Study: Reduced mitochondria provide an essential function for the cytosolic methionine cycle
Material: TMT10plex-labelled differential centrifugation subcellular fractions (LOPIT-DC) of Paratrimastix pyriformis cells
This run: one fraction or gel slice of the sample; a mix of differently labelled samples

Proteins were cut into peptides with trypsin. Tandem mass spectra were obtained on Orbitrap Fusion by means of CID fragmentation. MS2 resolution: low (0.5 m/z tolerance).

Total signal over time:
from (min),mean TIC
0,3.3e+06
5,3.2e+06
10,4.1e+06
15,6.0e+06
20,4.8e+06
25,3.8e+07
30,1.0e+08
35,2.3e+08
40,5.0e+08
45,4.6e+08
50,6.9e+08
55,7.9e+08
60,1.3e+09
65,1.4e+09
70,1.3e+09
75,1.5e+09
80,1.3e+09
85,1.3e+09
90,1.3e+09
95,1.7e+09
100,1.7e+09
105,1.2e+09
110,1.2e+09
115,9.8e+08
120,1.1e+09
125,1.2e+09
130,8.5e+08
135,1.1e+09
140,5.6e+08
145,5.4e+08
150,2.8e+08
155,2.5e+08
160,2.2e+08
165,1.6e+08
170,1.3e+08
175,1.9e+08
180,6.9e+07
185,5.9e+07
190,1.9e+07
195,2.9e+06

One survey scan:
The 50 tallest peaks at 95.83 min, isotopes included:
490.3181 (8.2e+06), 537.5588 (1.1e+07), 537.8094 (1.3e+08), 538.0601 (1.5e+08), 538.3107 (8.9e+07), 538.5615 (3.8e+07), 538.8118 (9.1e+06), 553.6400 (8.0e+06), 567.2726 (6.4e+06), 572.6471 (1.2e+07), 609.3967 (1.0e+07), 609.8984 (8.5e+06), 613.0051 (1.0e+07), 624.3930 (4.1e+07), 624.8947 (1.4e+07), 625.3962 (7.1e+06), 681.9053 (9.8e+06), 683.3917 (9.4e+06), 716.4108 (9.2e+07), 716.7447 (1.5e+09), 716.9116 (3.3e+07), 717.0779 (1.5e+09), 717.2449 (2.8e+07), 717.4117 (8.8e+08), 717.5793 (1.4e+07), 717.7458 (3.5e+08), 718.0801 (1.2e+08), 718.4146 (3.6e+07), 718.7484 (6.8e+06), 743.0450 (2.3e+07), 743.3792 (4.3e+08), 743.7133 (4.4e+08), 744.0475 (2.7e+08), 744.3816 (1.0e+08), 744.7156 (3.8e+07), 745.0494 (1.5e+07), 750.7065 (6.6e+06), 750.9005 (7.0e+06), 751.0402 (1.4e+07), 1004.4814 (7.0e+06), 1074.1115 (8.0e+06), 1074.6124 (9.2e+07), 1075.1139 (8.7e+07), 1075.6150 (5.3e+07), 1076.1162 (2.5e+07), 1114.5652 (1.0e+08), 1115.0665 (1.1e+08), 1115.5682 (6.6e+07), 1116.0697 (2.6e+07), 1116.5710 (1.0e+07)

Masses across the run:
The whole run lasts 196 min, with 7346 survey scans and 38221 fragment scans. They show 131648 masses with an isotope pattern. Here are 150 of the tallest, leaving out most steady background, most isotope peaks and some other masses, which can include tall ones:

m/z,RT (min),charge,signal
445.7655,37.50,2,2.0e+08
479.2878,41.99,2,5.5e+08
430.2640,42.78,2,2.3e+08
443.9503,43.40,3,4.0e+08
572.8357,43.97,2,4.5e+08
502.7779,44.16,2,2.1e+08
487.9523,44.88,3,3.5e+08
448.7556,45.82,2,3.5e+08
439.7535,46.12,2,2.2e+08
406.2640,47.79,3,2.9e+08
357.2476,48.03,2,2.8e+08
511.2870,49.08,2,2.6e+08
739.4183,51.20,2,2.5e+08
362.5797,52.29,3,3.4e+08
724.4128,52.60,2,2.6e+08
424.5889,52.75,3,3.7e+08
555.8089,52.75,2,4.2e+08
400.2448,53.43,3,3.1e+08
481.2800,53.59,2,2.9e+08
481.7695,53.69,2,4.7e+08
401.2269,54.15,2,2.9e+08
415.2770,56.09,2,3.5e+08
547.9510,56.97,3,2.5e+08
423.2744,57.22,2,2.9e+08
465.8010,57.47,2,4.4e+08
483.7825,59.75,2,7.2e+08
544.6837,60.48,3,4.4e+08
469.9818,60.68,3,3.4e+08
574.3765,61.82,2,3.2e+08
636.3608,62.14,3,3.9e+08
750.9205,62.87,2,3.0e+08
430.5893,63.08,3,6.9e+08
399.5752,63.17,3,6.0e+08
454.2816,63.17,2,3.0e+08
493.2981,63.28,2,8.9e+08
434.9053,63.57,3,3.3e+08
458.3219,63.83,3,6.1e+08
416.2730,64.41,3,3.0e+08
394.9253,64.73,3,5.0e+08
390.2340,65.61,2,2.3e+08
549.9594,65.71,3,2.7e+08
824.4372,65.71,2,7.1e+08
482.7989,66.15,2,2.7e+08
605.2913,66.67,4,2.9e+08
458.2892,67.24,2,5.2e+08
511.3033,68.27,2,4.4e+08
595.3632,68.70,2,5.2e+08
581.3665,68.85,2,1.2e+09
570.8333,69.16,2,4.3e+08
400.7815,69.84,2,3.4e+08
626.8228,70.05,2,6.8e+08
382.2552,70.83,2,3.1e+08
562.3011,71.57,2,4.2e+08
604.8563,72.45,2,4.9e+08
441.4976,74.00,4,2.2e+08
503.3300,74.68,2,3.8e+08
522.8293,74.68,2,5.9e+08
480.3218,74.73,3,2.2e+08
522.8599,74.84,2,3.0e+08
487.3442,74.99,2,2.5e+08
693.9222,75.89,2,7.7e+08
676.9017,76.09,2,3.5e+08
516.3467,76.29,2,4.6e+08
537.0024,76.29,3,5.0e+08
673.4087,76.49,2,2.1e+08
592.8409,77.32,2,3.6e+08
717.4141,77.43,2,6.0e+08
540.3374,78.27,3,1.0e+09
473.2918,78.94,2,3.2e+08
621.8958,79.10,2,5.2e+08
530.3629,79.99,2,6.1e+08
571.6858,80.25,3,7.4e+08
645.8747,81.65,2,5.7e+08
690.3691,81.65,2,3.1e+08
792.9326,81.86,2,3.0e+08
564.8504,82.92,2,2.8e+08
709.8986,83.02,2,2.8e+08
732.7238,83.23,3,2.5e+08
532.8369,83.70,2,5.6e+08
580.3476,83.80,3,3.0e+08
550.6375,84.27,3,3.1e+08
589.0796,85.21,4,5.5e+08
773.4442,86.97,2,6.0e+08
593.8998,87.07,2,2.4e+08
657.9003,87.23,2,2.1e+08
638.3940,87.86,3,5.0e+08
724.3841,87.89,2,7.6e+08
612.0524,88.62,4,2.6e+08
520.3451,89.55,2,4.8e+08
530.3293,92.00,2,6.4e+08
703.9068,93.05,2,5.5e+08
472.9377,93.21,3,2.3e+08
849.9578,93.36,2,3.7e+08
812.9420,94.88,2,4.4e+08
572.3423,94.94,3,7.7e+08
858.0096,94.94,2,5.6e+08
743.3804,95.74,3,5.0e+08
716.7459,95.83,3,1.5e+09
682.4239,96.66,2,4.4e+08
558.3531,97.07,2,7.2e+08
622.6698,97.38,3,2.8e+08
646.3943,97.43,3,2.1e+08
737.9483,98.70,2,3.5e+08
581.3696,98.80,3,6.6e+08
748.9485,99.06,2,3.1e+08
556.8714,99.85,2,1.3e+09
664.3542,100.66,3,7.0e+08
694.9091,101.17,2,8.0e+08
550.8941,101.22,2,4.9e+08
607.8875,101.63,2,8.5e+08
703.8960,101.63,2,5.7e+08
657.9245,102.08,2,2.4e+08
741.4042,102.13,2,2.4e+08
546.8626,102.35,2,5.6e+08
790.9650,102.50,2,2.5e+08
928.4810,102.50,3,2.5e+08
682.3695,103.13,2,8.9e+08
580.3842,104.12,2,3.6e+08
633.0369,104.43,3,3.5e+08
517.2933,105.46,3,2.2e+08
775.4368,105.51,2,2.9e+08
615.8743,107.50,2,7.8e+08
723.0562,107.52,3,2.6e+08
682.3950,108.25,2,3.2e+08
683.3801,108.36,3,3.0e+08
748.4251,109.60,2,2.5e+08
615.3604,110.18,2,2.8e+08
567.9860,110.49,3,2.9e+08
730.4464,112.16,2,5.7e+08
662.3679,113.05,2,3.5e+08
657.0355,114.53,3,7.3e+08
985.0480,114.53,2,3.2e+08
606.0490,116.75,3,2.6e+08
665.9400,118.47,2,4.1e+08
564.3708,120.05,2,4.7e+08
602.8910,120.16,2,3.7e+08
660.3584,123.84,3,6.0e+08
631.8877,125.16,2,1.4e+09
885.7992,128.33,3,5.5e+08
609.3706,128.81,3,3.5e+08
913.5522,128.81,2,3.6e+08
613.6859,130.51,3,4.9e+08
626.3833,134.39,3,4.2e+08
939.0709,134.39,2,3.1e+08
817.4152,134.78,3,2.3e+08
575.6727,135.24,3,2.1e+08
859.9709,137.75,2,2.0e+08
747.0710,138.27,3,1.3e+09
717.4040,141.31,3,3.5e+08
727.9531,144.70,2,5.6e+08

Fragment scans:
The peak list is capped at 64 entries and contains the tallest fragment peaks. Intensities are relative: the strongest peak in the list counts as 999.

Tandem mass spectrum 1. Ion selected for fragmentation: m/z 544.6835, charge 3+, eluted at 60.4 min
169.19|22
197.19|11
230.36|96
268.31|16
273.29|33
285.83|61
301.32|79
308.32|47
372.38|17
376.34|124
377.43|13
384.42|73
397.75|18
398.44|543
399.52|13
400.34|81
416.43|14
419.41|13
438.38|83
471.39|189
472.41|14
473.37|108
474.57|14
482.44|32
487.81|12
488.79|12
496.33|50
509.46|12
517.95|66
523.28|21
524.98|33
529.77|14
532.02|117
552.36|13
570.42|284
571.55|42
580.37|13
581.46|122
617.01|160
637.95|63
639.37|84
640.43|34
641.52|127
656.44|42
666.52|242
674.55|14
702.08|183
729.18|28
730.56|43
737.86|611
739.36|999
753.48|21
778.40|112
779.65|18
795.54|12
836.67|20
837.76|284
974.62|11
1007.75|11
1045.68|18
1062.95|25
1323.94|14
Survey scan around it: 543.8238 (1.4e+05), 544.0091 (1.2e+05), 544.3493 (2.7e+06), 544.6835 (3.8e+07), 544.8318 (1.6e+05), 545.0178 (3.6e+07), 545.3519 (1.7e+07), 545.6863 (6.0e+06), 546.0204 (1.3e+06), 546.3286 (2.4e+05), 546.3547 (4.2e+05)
First choice: [TMT6plex]-AVAPARPVAPPK[TMT6plex] (0.99)
Peaks accounted for: 273.29 = a1; 285.83 = y3++; 301.32 = b1; 376.34 = y1; 377.43 = y1 isotope; 398.44 = b6++; 400.34 = b2; 471.39 = b3; 472.41 = b3 isotope; 473.37 = y2; 496.33 = b8++; 532.02 = b9++; 570.42 = y3; 581.46 = y9++; 617.01 = y10++; 639.37 = b5; 640.43 = b5 isotope; 641.52 = y4; 666.52 = y11++; 795.54 = b6; 837.76 = y6

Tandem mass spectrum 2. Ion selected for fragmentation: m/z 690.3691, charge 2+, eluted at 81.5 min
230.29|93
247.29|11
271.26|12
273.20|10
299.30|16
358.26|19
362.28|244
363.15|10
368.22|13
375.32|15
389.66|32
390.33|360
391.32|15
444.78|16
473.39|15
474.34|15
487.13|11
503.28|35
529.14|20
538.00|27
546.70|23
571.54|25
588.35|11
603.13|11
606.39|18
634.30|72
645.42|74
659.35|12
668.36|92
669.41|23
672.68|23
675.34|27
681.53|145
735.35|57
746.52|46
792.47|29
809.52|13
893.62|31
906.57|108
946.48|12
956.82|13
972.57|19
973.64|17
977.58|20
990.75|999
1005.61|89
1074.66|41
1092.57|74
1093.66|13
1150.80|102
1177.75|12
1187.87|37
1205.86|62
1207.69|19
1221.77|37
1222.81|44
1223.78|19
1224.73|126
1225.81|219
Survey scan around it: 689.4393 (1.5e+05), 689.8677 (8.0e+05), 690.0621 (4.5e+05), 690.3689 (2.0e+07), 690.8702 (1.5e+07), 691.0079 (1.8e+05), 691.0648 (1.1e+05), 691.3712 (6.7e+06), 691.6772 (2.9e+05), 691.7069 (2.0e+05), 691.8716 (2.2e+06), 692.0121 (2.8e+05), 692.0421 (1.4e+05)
First choice: [TMT6plex]-C[Carbamidomethyl]PFTGNVSIR (0.99)
Peaks accounted for: 362.28 = a1; 375.32 = y3; 390.33 = b1; 391.32 = b1 isotope; 571.54 = y5-NH3; 634.30 = b3; 645.42 = y6; 681.53 = parent-H2O++; 735.35 = b4; 746.52 = y7; 792.47 = b5; 893.62 = y8; 906.57 = b6; 990.75 = y9; 1005.61 = b7; 1074.66 = b8-H2O; 1092.57 = b8; 1093.66 = b8 isotope; 1205.86 = b9

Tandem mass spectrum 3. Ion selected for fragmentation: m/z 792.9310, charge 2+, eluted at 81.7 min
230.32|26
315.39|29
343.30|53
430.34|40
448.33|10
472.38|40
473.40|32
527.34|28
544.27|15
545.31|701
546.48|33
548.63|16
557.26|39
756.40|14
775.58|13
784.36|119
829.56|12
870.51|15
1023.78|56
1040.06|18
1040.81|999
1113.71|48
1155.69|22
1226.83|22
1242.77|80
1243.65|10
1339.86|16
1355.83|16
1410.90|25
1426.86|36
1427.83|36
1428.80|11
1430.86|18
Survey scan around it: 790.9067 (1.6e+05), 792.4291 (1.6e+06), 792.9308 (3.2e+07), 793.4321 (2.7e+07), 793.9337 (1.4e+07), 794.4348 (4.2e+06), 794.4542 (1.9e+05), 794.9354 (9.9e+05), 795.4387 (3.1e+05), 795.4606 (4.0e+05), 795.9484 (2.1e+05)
First choice: [TMT6plex]-ISDPNNNELLAR (0.99)
Peaks accounted for: 315.39 = a1; 343.30 = b1; 430.34 = b2; 527.34 = b3-H2O; 545.31 = b3; 546.48 = b3 isotope; 784.36 = parent-H2O++; 870.51 = b6; 1023.78 = y9-NH3; 1040.81 = y9; 1113.71 = b8; 1155.69 = y10; 1226.83 = b9; 1242.77 = y11; 1243.65 = y11 isotope; 1339.86 = b10; 1410.90 = b11

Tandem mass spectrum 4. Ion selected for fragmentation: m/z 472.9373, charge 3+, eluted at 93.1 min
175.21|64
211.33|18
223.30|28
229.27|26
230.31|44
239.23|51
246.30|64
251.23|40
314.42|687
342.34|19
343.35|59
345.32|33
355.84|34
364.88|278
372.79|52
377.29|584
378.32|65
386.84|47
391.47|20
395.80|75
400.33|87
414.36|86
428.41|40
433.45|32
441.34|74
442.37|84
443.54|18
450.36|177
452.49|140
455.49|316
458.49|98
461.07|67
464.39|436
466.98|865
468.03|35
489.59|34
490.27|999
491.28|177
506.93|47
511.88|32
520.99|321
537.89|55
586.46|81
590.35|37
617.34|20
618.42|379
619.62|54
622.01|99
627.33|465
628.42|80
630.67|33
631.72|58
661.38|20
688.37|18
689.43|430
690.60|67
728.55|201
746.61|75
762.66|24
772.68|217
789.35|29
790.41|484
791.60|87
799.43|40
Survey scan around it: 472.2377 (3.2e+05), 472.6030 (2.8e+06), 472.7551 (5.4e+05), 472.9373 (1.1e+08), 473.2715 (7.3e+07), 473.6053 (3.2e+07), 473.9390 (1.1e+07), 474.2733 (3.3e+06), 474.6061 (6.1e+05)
First choice: [TMT6plex]-IAGFATHLMAR (0.99)
Peaks accounted for: 175.21 = y1; 314.42 = y5++; 343.35 = b1; 345.32 = b5++; 364.88 = y6++; 377.29 = y3; 378.32 = y3 isotope; 395.80 = b6++; 400.33 = y7++; 414.36 = b2; 455.49 = b7-H2O++; 464.39 = b7++; 466.98 = parent-H2O+++; 490.27 = y4; 491.28 = y4 isotope; 520.99 = b8++; 537.89 = y10++; 586.46 = b9++; 618.42 = b4; 622.01 = b10++; 627.33 = y5; 628.42 = y5 isotope; 689.43 = b5; 690.60 = b5 isotope; 728.55 = y6; 790.41 = b6; 791.60 = b6 isotope; 799.43 = y7

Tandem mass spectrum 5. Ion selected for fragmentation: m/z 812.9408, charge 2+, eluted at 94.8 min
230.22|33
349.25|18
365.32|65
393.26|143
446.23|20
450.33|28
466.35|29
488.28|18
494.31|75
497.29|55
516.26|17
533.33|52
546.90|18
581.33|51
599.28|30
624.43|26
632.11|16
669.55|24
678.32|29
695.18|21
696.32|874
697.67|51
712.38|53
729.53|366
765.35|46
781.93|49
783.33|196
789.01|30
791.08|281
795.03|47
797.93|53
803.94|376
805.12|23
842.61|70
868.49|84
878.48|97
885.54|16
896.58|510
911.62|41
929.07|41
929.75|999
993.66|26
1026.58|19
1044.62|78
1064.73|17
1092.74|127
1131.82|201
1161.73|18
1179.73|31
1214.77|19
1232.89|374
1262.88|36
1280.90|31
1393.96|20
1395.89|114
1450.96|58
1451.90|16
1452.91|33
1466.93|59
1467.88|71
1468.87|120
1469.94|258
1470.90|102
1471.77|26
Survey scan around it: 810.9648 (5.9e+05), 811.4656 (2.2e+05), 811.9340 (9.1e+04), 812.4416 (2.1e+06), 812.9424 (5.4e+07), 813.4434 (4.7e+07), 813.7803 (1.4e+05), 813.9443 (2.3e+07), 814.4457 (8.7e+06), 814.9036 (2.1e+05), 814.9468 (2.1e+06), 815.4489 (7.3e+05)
First choice: [TMT6plex]-YTSDSLPVSTLGR (0.99)
Peaks accounted for: 393.26 = b1; 466.35 = a2; 494.31 = b2; 533.33 = y5; 581.33 = b3; 678.32 = b4-H2O; 696.32 = b4; 712.38 = y7-NH3; 729.53 = y7; 765.35 = b5-H2O; 783.33 = b5; 803.94 = parent-H2O++; 842.61 = y8; 868.49 = a6; 878.48 = b6-H2O; 896.58 = b6; 911.62 = y9-H2O; 929.75 = y9; 993.66 = b7; 1044.62 = y10; 1092.74 = b8; 1131.82 = y11; 1161.73 = b9-H2O; 1179.73 = b9; 1214.77 = y12-H2O; 1232.89 = y12; 1262.88 = b10-H2O; 1280.90 = b10; 1393.96 = b11; 1450.96 = b12; 1451.90 = b12 isotope

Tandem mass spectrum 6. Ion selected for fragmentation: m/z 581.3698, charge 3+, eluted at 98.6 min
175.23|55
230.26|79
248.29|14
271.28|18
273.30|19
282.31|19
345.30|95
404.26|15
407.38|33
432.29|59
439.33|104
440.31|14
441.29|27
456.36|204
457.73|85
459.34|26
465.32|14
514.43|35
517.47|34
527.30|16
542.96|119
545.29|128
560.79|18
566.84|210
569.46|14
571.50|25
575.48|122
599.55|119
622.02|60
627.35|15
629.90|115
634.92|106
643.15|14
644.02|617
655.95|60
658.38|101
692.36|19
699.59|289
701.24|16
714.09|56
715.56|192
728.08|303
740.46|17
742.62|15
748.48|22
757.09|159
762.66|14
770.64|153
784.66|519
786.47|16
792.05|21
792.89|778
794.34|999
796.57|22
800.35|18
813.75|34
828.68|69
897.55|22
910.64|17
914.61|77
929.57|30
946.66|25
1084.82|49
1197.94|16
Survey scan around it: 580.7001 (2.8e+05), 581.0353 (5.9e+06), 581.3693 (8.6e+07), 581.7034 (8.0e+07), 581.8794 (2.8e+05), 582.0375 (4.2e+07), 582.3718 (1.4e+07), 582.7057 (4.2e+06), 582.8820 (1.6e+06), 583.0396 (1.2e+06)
First choice: [TMT6plex]-DSILGITK[TMT6plex]PAIR (0.99)
Peaks accounted for: 175.23 = y1; 345.30 = b1; 407.38 = y5++; 432.29 = b2; 439.33 = y4-NH3; 440.31 = y4-NH3 isotope; 456.36 = y4; 457.73 = y6++; 514.43 = y7++; 517.47 = a3; 542.96 = y8++; 545.29 = b3; 575.48 = parent-H2O+++; 599.55 = y9++; 634.92 = b8-H2O++; 644.02 = b8++; 655.95 = y10++; 658.38 = b4; 699.59 = y11++; 715.56 = b5; 728.08 = b10++; 784.66 = b11++; 796.57 = y5-NH3; 813.75 = y5; 828.68 = b6; 897.55 = y6-NH3; 914.61 = y6; 929.57 = b7; 1084.82 = y8

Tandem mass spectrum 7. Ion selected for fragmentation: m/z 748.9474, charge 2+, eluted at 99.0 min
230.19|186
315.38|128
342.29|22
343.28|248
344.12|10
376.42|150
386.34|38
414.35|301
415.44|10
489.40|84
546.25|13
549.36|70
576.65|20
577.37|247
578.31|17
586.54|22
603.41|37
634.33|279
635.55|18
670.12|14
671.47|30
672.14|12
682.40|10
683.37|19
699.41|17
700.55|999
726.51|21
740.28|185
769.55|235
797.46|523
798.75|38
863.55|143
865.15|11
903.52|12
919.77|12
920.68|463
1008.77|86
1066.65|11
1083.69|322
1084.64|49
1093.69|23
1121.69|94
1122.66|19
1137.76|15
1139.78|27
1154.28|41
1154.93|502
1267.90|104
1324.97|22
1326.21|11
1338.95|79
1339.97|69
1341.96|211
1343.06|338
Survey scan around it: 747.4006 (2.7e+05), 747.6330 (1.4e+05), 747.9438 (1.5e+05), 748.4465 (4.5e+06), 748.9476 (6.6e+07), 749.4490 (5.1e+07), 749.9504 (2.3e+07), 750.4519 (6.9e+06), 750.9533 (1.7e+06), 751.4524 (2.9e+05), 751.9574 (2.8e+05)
First choice: [TMT6plex]-IAYGYPNLK[TMT6plex] (0.99)
Peaks accounted for: 315.38 = a1; 343.28 = b1; 376.42 = y1; 386.34 = a2; 414.35 = b2; 415.44 = b2 isotope; 489.40 = y2; 549.36 = a3; 577.37 = b3; 578.31 = b3 isotope; 586.54 = y3-NH3; 603.41 = y3; 634.33 = b4; 700.55 = y4; 740.28 = parent-H2O++; 769.55 = a5; 797.46 = b5; 863.55 = y5; 920.68 = y6; 1008.77 = b7; 1083.69 = y7; 1084.64 = y7 isotope; 1093.69 = a8; 1121.69 = b8; 1122.66 = b8 isotope; 1154.93 = y8

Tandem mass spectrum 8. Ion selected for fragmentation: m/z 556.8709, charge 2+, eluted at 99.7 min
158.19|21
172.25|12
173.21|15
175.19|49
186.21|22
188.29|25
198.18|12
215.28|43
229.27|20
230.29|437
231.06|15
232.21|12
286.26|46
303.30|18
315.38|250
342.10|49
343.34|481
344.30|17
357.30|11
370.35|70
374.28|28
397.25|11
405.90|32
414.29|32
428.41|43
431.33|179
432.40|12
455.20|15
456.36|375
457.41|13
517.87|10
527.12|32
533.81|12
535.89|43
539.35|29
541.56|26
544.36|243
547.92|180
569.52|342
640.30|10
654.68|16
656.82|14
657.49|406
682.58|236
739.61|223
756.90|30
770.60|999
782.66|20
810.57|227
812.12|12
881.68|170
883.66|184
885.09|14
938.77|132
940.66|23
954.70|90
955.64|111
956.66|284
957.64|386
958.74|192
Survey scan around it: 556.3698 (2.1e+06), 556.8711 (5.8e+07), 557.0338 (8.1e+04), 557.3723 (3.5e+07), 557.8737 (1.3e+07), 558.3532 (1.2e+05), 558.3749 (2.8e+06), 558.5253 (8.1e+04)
First choice: [TMT6plex]-IIIIGAAGR (0.99)
Peaks accounted for: 158.19 = y1-NH3; 175.19 = y1; 215.28 = y2-NH3; 286.26 = y3-NH3; 303.30 = y3; 315.38 = a1; 343.34 = b1; 374.28 = y4; 414.29 = y5-NH3; 428.41 = a2; 431.33 = y5; 432.40 = y5 isotope; 456.36 = b2; 457.41 = b2 isotope; 541.56 = a3; 544.36 = y6; 547.92 = parent-H2O++; 569.52 = b3; 657.49 = y7; 682.58 = b4; 739.61 = b5; 770.60 = y8; 810.57 = b6; 881.68 = b7; 938.77 = b8

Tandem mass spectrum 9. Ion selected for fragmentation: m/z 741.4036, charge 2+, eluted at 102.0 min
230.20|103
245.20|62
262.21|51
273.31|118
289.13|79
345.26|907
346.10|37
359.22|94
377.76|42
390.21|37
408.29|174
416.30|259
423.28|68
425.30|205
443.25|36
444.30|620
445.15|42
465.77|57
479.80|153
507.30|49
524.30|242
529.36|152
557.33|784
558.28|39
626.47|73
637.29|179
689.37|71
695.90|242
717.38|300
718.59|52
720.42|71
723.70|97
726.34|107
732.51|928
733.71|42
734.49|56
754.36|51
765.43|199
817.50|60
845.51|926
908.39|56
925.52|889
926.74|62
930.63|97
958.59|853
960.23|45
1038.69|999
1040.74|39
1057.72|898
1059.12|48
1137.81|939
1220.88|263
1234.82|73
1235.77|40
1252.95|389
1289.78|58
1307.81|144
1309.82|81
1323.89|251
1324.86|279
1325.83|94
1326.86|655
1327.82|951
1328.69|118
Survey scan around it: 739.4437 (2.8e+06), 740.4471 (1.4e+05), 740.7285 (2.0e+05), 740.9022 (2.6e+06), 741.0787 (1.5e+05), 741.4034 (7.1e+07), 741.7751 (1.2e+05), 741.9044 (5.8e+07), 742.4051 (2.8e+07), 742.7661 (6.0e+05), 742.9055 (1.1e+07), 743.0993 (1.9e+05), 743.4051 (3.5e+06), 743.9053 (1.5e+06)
First choice: [TMT6plex]-DVIC[Carbamidomethyl]QIVYSR (0.99)
Peaks accounted for: 245.20 = y2-NH3; 262.21 = y2; 345.26 = b1; 408.29 = y3-NH3; 416.30 = a2; 425.30 = y3; 444.30 = b2; 445.15 = b2 isotope; 507.30 = y4-NH3; 524.30 = y4; 529.36 = a3; 557.33 = b3; 558.28 = b3 isotope; 637.29 = y5; 689.37 = a4; 717.38 = b4; 732.51 = parent-H2O++; 765.43 = y6; 817.50 = a5; 845.51 = b5; 908.39 = y7-NH3; 925.52 = y7; 930.63 = a6; 958.59 = b6; 1038.69 = y8; 1040.74 = b7-NH3; 1057.72 = b7; 1137.81 = y9; 1220.88 = b8; 1289.78 = b9-H2O; 1307.81 = b9

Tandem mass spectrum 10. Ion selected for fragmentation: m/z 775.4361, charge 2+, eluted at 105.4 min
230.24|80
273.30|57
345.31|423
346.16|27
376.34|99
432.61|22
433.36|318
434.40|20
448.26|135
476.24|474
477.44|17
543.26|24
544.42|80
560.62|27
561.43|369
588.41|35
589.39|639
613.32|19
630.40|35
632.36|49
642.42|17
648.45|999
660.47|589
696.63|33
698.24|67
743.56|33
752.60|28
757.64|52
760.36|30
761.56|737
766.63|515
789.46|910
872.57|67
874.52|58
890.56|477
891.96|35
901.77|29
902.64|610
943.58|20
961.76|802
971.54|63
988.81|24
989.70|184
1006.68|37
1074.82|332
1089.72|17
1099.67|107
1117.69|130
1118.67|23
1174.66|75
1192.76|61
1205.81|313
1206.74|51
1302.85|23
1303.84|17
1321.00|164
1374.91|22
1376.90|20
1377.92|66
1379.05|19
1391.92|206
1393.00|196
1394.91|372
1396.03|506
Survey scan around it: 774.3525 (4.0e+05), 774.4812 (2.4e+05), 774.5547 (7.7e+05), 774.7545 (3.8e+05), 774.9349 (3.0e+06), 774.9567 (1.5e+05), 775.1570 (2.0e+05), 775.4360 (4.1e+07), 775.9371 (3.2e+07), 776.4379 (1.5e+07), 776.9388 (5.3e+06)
First choice: [TMT6plex]-DMLAEISQGK[TMT6plex] (0.99)
Peaks accounted for: 345.31 = b1; 376.34 = y1; 433.36 = y2; 434.40 = y2 isotope; 448.26 = a2; 476.24 = b2; 477.44 = b2 isotope; 544.42 = y3-NH3; 561.43 = y3 or a3; 589.39 = b3; 630.40 = y4-H2O; 632.36 = a4; 642.42 = b4-H2O; 648.45 = y4; 660.47 = b4; 743.56 = y5-H2O; 761.56 = y5; 766.63 = parent-H2O++; 789.46 = b5; 872.57 = y6-H2O; 874.52 = a6; 890.56 = y6; 902.64 = b6; 943.58 = y7-H2O; 961.76 = y7; 971.54 = b7-H2O; 989.70 = b7; 1074.82 = y8; 1099.67 = b8-H2O; 1117.69 = b8; 1118.67 = b8 isotope; 1174.66 = b9; 1205.81 = y9; 1206.74 = y9 isotope

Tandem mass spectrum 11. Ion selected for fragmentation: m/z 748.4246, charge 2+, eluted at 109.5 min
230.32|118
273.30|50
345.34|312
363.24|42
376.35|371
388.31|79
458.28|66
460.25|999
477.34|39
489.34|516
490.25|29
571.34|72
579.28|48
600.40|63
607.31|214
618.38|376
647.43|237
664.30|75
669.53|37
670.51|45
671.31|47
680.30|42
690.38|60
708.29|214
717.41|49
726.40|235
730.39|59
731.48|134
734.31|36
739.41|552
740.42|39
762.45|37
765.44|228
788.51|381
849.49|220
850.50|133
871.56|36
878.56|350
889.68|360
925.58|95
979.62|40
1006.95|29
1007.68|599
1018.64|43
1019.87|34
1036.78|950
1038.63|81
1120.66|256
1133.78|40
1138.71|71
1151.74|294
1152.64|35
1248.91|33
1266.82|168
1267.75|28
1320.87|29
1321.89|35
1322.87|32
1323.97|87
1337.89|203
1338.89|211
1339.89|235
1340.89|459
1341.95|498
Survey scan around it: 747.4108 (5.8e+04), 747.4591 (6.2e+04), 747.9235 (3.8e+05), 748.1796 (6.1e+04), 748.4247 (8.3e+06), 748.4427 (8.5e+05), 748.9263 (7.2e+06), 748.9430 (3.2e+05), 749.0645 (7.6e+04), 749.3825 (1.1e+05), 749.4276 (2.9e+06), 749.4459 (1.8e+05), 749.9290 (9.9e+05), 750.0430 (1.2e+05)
First choice: [TMT6plex]-DDFTGIELK[TMT6plex] (0.99)
Peaks accounted for: 345.34 = b1; 376.35 = y1; 460.25 = b2; 489.34 = y2; 490.25 = y2 isotope; 579.28 = a3; 600.40 = y3-H2O; 607.31 = b3; 618.38 = y3; 690.38 = b4-H2O; 708.29 = b4; 731.48 = y4; 739.41 = parent-H2O++; 765.44 = b5; 788.51 = y5; 871.56 = y6-H2O; 878.56 = b6; 889.68 = y6; 979.62 = a7; 1007.68 = b7; 1018.64 = y7-H2O; 1036.78 = y7; 1120.66 = b8; 1133.78 = y8-H2O; 1151.74 = y8; 1152.64 = y8 isotope

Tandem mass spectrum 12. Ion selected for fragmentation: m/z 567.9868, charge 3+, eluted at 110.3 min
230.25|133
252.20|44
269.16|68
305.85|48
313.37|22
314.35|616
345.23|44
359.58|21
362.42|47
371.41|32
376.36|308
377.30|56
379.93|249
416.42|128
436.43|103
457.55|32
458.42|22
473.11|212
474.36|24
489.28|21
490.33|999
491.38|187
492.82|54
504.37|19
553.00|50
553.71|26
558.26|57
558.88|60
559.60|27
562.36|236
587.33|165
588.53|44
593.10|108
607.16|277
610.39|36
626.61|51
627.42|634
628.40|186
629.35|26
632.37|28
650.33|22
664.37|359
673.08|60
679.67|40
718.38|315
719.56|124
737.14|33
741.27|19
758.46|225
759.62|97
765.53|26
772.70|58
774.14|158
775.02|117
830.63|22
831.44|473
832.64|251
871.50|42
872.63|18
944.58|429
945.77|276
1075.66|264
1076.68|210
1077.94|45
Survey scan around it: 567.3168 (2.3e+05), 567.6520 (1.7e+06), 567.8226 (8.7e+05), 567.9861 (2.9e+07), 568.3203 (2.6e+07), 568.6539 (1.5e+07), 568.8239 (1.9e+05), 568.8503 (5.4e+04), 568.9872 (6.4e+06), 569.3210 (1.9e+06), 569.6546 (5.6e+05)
First choice: [TMT6plex]-DLEMLLMHNK[TMT6plex] (0.99)
Peaks accounted for: 314.35 = y3++; 345.23 = b1; 376.36 = y1; 377.30 = y1 isotope; 379.93 = y4++; 416.42 = b5++; 436.43 = y5++; 473.11 = b6++; 490.33 = y2; 491.38 = y2 isotope; 492.82 = y6++; 558.26 = y7++; 562.36 = parent-H2O+++; 587.33 = b3; 607.16 = b8++; 610.39 = y3-NH3; 627.42 = y3; 628.40 = y3 isotope; 718.38 = b4; 719.56 = b4 isotope; 758.46 = y4; 759.62 = y4 isotope; 831.44 = b5; 832.64 = b5 isotope; 871.50 = y5; 872.63 = y5 isotope; 944.58 = b6; 945.77 = b6 isotope; 1075.66 = b7; 1076.68 = b7 isotope

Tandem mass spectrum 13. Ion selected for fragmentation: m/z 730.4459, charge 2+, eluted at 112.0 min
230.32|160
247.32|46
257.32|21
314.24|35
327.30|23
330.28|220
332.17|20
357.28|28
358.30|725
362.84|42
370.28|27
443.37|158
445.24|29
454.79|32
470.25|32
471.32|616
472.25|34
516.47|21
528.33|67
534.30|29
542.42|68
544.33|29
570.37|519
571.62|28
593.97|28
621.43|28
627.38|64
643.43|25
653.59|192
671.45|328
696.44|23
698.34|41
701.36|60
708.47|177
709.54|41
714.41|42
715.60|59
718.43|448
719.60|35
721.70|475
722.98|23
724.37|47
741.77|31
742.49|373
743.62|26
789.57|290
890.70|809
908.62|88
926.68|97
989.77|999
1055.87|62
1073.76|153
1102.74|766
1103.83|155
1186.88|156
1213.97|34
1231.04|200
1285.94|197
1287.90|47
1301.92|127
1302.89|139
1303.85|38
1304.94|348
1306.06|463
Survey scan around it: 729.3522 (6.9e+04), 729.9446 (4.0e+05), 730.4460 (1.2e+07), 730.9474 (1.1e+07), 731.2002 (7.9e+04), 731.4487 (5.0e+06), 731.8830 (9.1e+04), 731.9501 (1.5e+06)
First choice: [TMT6plex]-QIVTAPSFLVR (0.99)
Peaks accounted for: 257.32 = y2-NH3; 330.28 = a1; 358.30 = b1; 370.28 = y3-NH3; 443.37 = a2; 471.32 = b2; 472.25 = b2 isotope; 516.47 = y4-H2O; 534.30 = y4; 542.42 = a3; 570.37 = b3; 621.43 = y5; 643.43 = a4; 653.59 = b4-H2O; 671.45 = b4; 718.43 = y6; 719.60 = y6 isotope; 721.70 = parent-H2O++; 742.49 = b5; 743.62 = b5 isotope; 789.57 = y7; 890.70 = y8; 908.62 = b7-H2O; 926.68 = b7; 989.77 = y9; 1055.87 = b8-H2O; 1073.76 = b8; 1102.74 = y10; 1103.83 = y10 isotope; 1186.88 = b9; 1285.94 = b10

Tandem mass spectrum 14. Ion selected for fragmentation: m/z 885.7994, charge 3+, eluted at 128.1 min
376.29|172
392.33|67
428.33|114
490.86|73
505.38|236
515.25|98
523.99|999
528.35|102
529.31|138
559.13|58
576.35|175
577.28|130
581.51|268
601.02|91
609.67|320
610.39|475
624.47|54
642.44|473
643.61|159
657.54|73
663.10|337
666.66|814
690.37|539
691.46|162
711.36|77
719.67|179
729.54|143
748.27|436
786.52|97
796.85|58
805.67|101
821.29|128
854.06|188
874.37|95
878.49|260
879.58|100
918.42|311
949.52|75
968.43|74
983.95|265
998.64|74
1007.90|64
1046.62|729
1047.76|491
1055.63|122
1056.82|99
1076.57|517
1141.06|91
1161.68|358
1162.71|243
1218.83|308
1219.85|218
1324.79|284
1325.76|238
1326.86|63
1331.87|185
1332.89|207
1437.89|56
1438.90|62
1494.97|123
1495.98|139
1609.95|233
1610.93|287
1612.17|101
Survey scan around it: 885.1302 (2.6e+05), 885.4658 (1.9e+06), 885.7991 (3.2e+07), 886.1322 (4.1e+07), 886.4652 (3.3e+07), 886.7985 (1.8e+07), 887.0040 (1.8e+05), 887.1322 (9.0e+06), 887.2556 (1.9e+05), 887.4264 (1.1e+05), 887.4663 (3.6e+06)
First choice: [TMT6plex]-VVTISGPDGYIYDPAGMNAEK[TMT6plex] (0.99)
Peaks accounted for: 376.29 = y1; 428.33 = b2; 505.38 = y2; 523.99 = y8++; 529.31 = b3; 576.35 = y3; 581.51 = y9++; 601.02 = b10-H2O++; 609.67 = b10++; 624.47 = b4-H2O; 642.44 = b4; 643.61 = b4 isotope; 657.54 = b11-H2O++; 663.10 = y10++; 666.66 = b11++; 690.37 = y4; 691.46 = y4 isotope; 719.67 = y11++; 729.54 = b5; 748.27 = b12++; 786.52 = b6; 805.67 = b13++; 821.29 = y5 or y13-NH3++; 854.06 = b14++; 878.49 = y6; 879.58 = y6 isotope; 918.42 = b16++; 949.52 = y7; 983.95 = b17++; 998.64 = b8; 1007.90 = y17++; 1046.62 = y8; 1047.76 = y8 isotope; 1055.63 = b9; 1056.82 = b9 isotope; 1161.68 = y9; 1162.71 = y9 isotope; 1218.83 = b10; 1219.85 = b10 isotope; 1324.79 = y10; 1325.76 = y10 isotope; 1331.87 = b11; 1437.89 = y11; 1438.90 = y11 isotope; 1494.97 = b12; 1495.98 = b12 isotope; 1609.95 = b13; 1610.93 = b13 isotope

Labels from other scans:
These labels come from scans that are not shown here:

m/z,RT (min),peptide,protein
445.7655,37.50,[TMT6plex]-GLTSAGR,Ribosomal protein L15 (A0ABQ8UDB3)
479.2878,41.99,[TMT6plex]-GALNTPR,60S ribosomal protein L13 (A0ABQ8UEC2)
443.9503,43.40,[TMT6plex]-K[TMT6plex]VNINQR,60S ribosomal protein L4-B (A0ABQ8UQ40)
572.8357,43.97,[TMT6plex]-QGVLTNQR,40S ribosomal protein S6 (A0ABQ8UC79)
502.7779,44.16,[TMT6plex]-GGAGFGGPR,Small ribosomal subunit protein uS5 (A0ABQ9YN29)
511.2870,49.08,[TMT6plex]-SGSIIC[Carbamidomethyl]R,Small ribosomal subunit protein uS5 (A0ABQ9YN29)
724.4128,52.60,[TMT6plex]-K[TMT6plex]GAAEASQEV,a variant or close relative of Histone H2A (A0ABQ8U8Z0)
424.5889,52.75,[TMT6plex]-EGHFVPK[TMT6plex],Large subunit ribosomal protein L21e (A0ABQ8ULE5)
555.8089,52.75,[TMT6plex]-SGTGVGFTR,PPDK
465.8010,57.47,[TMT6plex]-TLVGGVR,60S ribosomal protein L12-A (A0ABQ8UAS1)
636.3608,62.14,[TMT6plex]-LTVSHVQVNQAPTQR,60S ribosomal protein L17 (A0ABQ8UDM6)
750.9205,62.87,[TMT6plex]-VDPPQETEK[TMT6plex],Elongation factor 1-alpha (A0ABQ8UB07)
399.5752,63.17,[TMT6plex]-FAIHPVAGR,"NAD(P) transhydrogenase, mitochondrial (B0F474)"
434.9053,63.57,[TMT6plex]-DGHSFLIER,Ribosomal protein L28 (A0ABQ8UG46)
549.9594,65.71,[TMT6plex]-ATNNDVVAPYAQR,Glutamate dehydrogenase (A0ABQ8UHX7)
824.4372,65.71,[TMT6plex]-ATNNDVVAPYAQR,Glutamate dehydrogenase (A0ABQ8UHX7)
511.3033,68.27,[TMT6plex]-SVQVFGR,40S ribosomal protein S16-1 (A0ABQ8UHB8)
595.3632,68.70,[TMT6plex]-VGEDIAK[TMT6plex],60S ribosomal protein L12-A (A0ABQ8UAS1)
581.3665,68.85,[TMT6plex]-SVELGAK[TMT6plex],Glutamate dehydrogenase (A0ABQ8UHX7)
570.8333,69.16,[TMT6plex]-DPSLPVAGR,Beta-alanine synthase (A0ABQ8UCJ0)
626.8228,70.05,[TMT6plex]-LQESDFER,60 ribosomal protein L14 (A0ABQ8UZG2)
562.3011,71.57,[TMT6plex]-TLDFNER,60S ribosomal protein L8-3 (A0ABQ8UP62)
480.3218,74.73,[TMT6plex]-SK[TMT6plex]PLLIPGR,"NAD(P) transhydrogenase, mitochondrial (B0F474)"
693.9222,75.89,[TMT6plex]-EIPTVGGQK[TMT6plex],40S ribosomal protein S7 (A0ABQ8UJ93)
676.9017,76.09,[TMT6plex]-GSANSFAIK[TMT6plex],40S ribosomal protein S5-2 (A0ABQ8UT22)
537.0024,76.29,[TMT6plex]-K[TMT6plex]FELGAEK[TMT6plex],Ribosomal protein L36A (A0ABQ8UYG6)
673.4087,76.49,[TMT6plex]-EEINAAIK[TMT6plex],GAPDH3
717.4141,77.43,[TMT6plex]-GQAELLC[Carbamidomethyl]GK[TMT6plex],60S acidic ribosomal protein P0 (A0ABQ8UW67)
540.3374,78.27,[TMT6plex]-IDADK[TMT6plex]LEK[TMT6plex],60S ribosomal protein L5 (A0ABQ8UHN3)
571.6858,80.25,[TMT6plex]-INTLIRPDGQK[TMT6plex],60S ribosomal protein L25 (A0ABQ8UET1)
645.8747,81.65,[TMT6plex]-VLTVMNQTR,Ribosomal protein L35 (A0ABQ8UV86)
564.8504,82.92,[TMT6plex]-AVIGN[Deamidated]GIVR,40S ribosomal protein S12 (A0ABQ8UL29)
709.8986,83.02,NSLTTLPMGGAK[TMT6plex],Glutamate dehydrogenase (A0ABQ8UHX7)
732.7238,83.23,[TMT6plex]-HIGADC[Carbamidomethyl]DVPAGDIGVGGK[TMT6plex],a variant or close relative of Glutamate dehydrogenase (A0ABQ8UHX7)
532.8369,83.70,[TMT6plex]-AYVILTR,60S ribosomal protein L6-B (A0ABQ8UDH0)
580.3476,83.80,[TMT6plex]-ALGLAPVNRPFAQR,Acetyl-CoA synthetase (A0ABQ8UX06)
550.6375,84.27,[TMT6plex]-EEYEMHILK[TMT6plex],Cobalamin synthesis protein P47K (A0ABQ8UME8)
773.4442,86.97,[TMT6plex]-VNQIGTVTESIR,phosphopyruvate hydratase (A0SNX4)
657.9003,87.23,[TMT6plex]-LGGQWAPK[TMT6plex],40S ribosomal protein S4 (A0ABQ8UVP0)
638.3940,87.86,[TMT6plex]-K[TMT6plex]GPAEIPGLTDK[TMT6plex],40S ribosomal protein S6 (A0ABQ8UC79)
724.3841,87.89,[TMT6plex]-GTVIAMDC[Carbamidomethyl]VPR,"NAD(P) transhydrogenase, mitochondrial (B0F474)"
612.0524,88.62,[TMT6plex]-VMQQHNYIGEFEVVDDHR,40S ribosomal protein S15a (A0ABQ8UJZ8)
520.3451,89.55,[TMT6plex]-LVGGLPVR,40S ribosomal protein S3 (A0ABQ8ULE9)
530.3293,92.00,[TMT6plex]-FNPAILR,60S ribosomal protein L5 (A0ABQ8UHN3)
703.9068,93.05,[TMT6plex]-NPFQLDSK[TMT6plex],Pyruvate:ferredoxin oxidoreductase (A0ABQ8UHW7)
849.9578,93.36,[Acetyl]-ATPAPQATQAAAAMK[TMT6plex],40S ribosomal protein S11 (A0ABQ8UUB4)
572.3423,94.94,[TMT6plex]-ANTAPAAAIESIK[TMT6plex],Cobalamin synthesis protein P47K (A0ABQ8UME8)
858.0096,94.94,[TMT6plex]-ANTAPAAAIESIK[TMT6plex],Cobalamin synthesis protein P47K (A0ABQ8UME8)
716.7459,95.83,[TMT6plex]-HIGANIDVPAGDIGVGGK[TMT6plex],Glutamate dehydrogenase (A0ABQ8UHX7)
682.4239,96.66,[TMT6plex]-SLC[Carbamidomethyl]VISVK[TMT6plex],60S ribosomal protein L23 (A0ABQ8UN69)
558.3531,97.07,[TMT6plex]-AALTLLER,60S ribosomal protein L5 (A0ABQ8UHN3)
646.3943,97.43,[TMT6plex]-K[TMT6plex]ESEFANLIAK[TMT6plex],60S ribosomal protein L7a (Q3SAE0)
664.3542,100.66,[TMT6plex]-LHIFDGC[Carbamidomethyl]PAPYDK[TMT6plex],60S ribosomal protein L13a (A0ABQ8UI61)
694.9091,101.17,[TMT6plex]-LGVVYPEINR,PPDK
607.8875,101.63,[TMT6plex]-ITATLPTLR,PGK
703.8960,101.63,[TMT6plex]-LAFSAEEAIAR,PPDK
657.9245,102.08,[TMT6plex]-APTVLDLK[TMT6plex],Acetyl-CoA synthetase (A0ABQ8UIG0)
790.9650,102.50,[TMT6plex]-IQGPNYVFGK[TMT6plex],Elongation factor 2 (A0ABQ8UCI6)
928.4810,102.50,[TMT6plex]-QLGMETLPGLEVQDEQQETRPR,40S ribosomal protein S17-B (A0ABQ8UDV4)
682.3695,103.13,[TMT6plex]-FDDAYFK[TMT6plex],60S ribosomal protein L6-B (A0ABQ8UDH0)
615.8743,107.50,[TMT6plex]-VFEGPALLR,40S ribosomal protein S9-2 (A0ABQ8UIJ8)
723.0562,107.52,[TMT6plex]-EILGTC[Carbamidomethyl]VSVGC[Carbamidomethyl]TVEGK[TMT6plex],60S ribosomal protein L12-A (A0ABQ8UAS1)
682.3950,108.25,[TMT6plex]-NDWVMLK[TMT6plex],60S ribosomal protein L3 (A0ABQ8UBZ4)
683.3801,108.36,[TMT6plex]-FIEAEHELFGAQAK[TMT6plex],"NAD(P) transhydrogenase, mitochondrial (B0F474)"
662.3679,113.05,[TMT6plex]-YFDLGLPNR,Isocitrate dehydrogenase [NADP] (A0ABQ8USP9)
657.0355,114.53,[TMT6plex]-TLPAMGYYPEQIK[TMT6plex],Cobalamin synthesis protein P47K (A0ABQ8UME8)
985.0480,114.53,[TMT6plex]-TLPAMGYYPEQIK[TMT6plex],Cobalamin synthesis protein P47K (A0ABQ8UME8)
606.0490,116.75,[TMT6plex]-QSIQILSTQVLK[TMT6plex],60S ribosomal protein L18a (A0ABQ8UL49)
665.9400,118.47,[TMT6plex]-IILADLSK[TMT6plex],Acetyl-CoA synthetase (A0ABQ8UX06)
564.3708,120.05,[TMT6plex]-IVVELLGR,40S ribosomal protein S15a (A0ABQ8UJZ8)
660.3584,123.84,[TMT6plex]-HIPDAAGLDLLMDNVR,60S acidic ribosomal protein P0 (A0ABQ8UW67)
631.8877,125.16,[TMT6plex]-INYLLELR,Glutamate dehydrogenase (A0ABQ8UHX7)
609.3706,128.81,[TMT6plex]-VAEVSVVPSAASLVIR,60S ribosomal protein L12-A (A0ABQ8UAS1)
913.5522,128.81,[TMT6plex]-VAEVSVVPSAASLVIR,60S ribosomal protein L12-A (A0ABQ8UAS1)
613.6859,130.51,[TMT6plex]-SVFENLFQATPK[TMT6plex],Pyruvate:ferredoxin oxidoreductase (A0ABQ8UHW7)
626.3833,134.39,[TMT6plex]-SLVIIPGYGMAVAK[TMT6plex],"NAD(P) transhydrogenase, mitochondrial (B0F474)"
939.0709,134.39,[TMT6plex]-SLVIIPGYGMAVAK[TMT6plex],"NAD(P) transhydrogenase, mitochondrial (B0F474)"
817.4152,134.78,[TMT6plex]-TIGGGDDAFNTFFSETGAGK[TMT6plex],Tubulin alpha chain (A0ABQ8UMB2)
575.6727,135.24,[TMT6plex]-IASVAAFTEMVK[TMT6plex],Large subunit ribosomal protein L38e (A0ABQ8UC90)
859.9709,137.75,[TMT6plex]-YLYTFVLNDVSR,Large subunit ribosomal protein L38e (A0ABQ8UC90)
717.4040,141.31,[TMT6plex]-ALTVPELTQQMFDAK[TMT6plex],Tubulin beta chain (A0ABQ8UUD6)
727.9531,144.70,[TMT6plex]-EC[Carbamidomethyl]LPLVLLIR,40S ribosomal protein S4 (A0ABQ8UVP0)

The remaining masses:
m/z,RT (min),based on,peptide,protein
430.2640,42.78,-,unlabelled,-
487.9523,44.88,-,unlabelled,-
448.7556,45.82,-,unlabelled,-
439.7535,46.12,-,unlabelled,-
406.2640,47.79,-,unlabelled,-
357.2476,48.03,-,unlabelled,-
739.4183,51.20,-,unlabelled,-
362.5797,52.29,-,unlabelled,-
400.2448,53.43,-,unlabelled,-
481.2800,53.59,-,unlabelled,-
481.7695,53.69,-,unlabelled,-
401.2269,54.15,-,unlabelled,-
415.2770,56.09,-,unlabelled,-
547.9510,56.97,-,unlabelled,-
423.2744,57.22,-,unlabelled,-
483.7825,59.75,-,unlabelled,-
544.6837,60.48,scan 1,[TMT6plex]-AVAPARPVAPPK[TMT6plex],Hyaluronan/mRNA-binding protein domain-containing protein (A0ABQ8U5Z8)
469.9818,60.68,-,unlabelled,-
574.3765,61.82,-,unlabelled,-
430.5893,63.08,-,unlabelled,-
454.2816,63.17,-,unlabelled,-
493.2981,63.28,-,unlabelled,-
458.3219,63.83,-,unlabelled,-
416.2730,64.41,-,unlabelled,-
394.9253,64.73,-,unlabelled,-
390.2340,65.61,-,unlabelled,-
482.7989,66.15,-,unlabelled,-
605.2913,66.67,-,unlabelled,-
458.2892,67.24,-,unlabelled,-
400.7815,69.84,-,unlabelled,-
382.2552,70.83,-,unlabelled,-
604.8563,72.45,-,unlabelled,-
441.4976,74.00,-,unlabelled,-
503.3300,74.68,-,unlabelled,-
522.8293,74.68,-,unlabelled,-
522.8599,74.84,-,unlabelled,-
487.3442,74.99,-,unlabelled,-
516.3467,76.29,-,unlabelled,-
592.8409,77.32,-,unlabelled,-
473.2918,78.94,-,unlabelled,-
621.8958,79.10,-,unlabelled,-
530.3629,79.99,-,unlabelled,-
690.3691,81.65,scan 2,[TMT6plex]-C[Carbamidomethyl]PFTGNVSIR,40S ribosomal protein S11 (A0ABQ8UUB4)
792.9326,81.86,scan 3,[TMT6plex]-ISDPNNNELLAR,EXPERA domain-containing protein (A0ABQ8UPM5)
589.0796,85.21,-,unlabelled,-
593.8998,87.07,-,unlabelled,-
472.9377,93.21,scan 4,[TMT6plex]-IAGFATHLMAR,40S ribosomal protein S17-B (A0ABQ8UDV4)
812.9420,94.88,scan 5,[TMT6plex]-YTSDSLPVSTLGR,Pyruvate:ferredoxin oxidoreductase (A0ABQ8UHW7)
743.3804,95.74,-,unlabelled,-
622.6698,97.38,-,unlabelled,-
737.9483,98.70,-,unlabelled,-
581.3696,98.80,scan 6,[TMT6plex]-DSILGITK[TMT6plex]PAIR,Histone H4 (A0ABQ8UHJ3)
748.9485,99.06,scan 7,[TMT6plex]-IAYGYPNLK[TMT6plex],Multisubstrate pseudouridine synthase 7 (A0ABQ8USG0)
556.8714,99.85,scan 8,[TMT6plex]-IIIIGAAGR,Cobalamin synthesis protein P47K (A0ABQ8UME8)
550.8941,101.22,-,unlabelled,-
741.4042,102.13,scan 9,[TMT6plex]-DVIC[Carbamidomethyl]QIVYSR,60S ribosomal protein L5 (A0ABQ8UHN3)
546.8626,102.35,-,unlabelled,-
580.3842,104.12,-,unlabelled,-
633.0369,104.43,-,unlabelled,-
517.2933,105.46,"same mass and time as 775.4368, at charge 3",[TMT6plex]-DMLAEISQGK[TMT6plex],60S ribosomal protein L12-A (A0ABQ8UAS1)
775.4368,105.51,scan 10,[TMT6plex]-DMLAEISQGK[TMT6plex],60S ribosomal protein L12-A (A0ABQ8UAS1)
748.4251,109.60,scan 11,[TMT6plex]-DDFTGIELK[TMT6plex],Elongation factor 2 (A0ABQ8UCI6)
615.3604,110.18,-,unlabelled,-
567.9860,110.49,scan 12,[TMT6plex]-DLEMLLMHNK[TMT6plex],Ribosomal protein L32 (A0ABQ8UV44)
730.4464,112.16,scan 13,[TMT6plex]-QIVTAPSFLVR,40S ribosomal protein S9-2 (A0ABQ8UIJ8)
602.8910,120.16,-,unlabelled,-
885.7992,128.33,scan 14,[TMT6plex]-VVTISGPDGYIYDPAGMNAEK[TMT6plex],Glutamate dehydrogenase (A0ABQ8UHX7)
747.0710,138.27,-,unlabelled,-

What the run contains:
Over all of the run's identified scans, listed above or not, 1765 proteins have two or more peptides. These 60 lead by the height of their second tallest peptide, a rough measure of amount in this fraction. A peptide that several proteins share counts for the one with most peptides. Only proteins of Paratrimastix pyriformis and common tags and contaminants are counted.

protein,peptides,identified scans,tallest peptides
"Glutamate dehydrogenase (PAPYR_6291, A0ABQ8UHX7)",59,116,1.5e+09 1.4e+09 1.2e+09
"Cobalamin synthesis protein P47K (PAPYR_6463, A0ABQ8UME8)",41,118,1.3e+09 8.7e+08 7.3e+08
"60S ribosomal protein L5 (PAPYR_5505, A0ABQ8UHN3)",18,24,1.0e+09 7.2e+08 6.4e+08
"NAD(P) transhydrogenase, mitochondrial (PAPYR_8461, B0F474)",66,148,7.6e+08 6.0e+08 4.2e+08
"60S acidic ribosomal protein P0 (PAPYR_723, A0ABQ8UW67)",14,32,6.0e+08 6.0e+08 1.7e+08
"Pyruvate, phosphate dikinase (PPDK, A0SNX6)",79,130,8.0e+08 5.7e+08 4.2e+08
"40S ribosomal protein S9-2 (PAPYR_5108, A0ABQ8UIJ8)",10,11,7.8e+08 5.7e+08 7.6e+06
"60S ribosomal protein L6-B (PAPYR_9642, A0ABQ8UDH0)",11,11,8.9e+08 5.6e+08 1.2e+08
"Pyruvate:ferredoxin oxidoreductase (PAPYR_5359, A0ABQ8UHW7)",74,111,5.5e+08 4.9e+08 4.4e+08
"40S ribosomal protein S6 (PAPYR_10162, A0ABQ8UC79)",11,15,5.0e+08 4.5e+08 1.5e+08
"60S ribosomal protein L12-A (PAPYR_9600, A0ABQ8UAS1)",10,22,5.2e+08 4.4e+08 3.6e+08
"Tubulin beta chain (PAPYR_744, A0ABQ8UUD6)",26,39,3.6e+08 3.5e+08 2.0e+08
"40S ribosomal protein S11 (PAPYR_2802, A0ABQ8UUB4)",7,13,3.7e+08 3.1e+08 3.6e+07
"Acetyl-CoA synthetase (PAPYR_1269, A0ABQ8UX06)",29,42,4.1e+08 3.0e+08 1.1e+08
"40S ribosomal protein S15a (PAPYR_7489, A0ABQ8UJZ8)",11,22,4.7e+08 2.6e+08 8.7e+06
"Elongation factor 2 (PAPYR_8680, A0ABQ8UCI6)",48,64,2.5e+08 2.5e+08 5.2e+07
"40S ribosomal protein S17-B (PAPYR_7054, A0ABQ8UDV4)",7,14,2.5e+08 2.3e+08 7.6e+06
"Small ribosomal subunit protein uS5 (PAPYR_3438, A0ABQ9YN29)",19,29,2.6e+08 2.1e+08 1.1e+08
"40S ribosomal protein S4 (PAPYR_1724, A0ABQ8UVP0)",15,20,5.6e+08 2.1e+08 5.4e+07
"Large subunit ribosomal protein L38e (PAPYR_7711, A0ABQ8UC90)",5,16,2.1e+08 2.0e+08 2.6e+06
"60S ribosomal protein L25 (PAPYR_9730, A0ABQ8UET1)",6,11,7.4e+08 2.0e+08 4.8e+06
"Isocitrate dehydrogenase [NADP] (PAPYR_1538, A0ABQ8USP9)",24,30,3.5e+08 1.9e+08 4.2e+07
"60S ribosomal protein L3 (PAPYR_9099, A0ABQ8UBZ4)",25,42,3.2e+08 1.8e+08 1.7e+08
"phosphopyruvate hydratase (PAPYR_1396, A0SNX4)",22,42,6.0e+08 1.8e+08 1.7e+08
"60 ribosomal protein L14 (PAPYR_418, A0ABQ8UZG2)",10,21,6.8e+08 1.8e+08 2.4e+07
"Phosphoglycerate dehydrogenase (PAPYR_6384, A0ABQ8UHT1)",15,26,1.9e+08 1.7e+08 1.3e+08
"Pyruvate:ferredoxin oxidoreductase (PAPYR_12211, A0ABQ8U3W5)",52,74,1.8e+08 1.6e+08 1.5e+08
"Ribosomal protein L35 (PAPYR_811, A0ABQ8UV86)",6,10,5.7e+08 1.6e+08 3.7e+06
"S-adenosylmethionine synthase (PAPYR_3833, A0ABQ8UNS9)",13,20,1.6e+08 1.4e+08 1.2e+08
"Hyaluronan/mRNA-binding protein domain-containing protein (PAPYR_10430, A0ABQ8U5Z8)",19,21,4.4e+08 1.3e+08 5.1e+07
"60S ribosomal protein L7a (PAPYR_7921, Q3SAE0)",11,13,2.1e+08 1.3e+08 2.9e+07
"60S ribosomal protein L13 (PAPYR_9281, A0ABQ8UEC2)",8,13,5.5e+08 1.2e+08 6.3e+07
"Histone H3 (PAPYR_2629, A0ABQ8URU0)",10,10,4.3e+08 1.2e+08 8.1e+06
"Acetyl-CoA synthetase (PAPYR_6378, A0ABQ8UIG0)",25,34,2.4e+08 1.1e+08 1.0e+08
"40S ribosomal protein S19-1 (PAPYR_9405, A0ABQ8UC38)",6,13,1.7e+08 1.1e+08 8.1e+06
"60S ribosomal protein L8-3 (PAPYR_2809, A0ABQ8UP62)",18,26,4.2e+08 1.0e+08 6.0e+07
"Luminal-binding protein 4 (PAPYR_3039, A0ABQ8UTB7)",17,18,1.4e+08 1.0e+08 1.7e+07
"Vacuolar proton pump subunit B (PAPYR_10012, A0ABQ8U8N5)",13,17,1.6e+08 1.0e+08 5.0e+07
"40S ribosomal protein S28 (PAPYR_5970, A0ABQ8UGA9)",3,6,1.9e+08 1.0e+08 3.1e+05
"Tenascin (PAPYR_951, A0ABQ8UT77)",47,63,1.1e+08 9.7e+07 7.6e+07
"dihydropyrimidine dehydrogenase (NADP(+)) (PAPYR_2780, A0ABQ8UP25)",45,60,1.5e+08 9.5e+07 9.2e+07
"Aminoacyl-histidine dipeptidase (PAPYR_4967, A0ABQ8UIW2)",23,27,1.4e+08 9.5e+07 7.1e+07
"Keratin, type II cytoskeletal 1 (KRT1, P04264, Homo sapiens), a common contaminant",16,21,1.6e+08 9.4e+07 6.0e+07
"Nucleolin S homeolog (PAPYR_8034, A0ABQ8UBH7)",29,49,1.4e+08 9.3e+07 3.5e+07
"Heat shock cognate 70 kDa protein (PAPYR_3570, A0ABQ8ULX2)",20,25,9.1e+07 8.6e+07 8.1e+07
"Elongation factor 1-alpha (PAPYR_8223, A0ABQ8UB07)",21,32,3.0e+08 8.2e+07 5.7e+07
"Beta-alanine synthase (PAPYR_7641, A0ABQ8UCJ0)",31,48,4.3e+08 8.0e+07 5.9e+07
"Carbamate kinase (PAPYR_6208, A0ABQ8UFR7)",8,13,8.0e+07 8.0e+07 3.5e+07
"60S ribosomal protein L11 (PAPYR_9402, A0ABQ8UFL0)",12,16,1.7e+08 7.9e+07 1.4e+07
"Adenosylhomocysteinase (PAPYR_7721, A0ABQ8UEP3)",17,23,1.2e+08 7.8e+07 3.1e+07
"Phosphoglycerate kinase (PGK, A0SNX2)",28,43,8.5e+08 7.7e+07 3.8e+07
"glycine dehydrogenase (aminomethyl-transferring) (PAPYR_3126, A0ABQ8UMW0)",24,35,1.0e+08 7.4e+07 1.3e+07
"ornithine carbamoyltransferase (PAPYR_1385, A0ABQ8UXT3)",14,21,8.7e+07 7.1e+07 4.4e+07
"Aconitate hydratase, mitochondrial (PAPYR_5378, A0ABQ8UQ67)",22,30,7.4e+07 6.9e+07 2.6e+07
"Ubiquitinconjugating enzyme subfamily protein (PAPYR_6789, A0ABQ8UK41)",40,47,9.7e+07 6.7e+07 4.6e+07
"Fe-hydrogenase (PAPYR_6388, A0ABQ8UFD4)",18,21,1.4e+08 6.6e+07 2.4e+07
"UDP-glucose 6-dehydrogenase (PAPYR_8989, A0ABQ8U9G9)",17,23,1.1e+08 6.5e+07 2.0e+07
"Formimidoyltransferase-cyclodeaminase (PAPYR_10839, A0ABQ8U6W1)",10,14,8.5e+07 6.4e+07 1.3e+07
"Heat shock cognate protein 80 (PAPYR_10230, A0ABQ8UAM0)",22,27,1.2e+08 6.3e+07 5.5e+07
"Nucleolar protein 56 (PAPYR_10545, A0ABQ8UBD6)",18,20,1.2e+08 6.2e+07 2.4e+07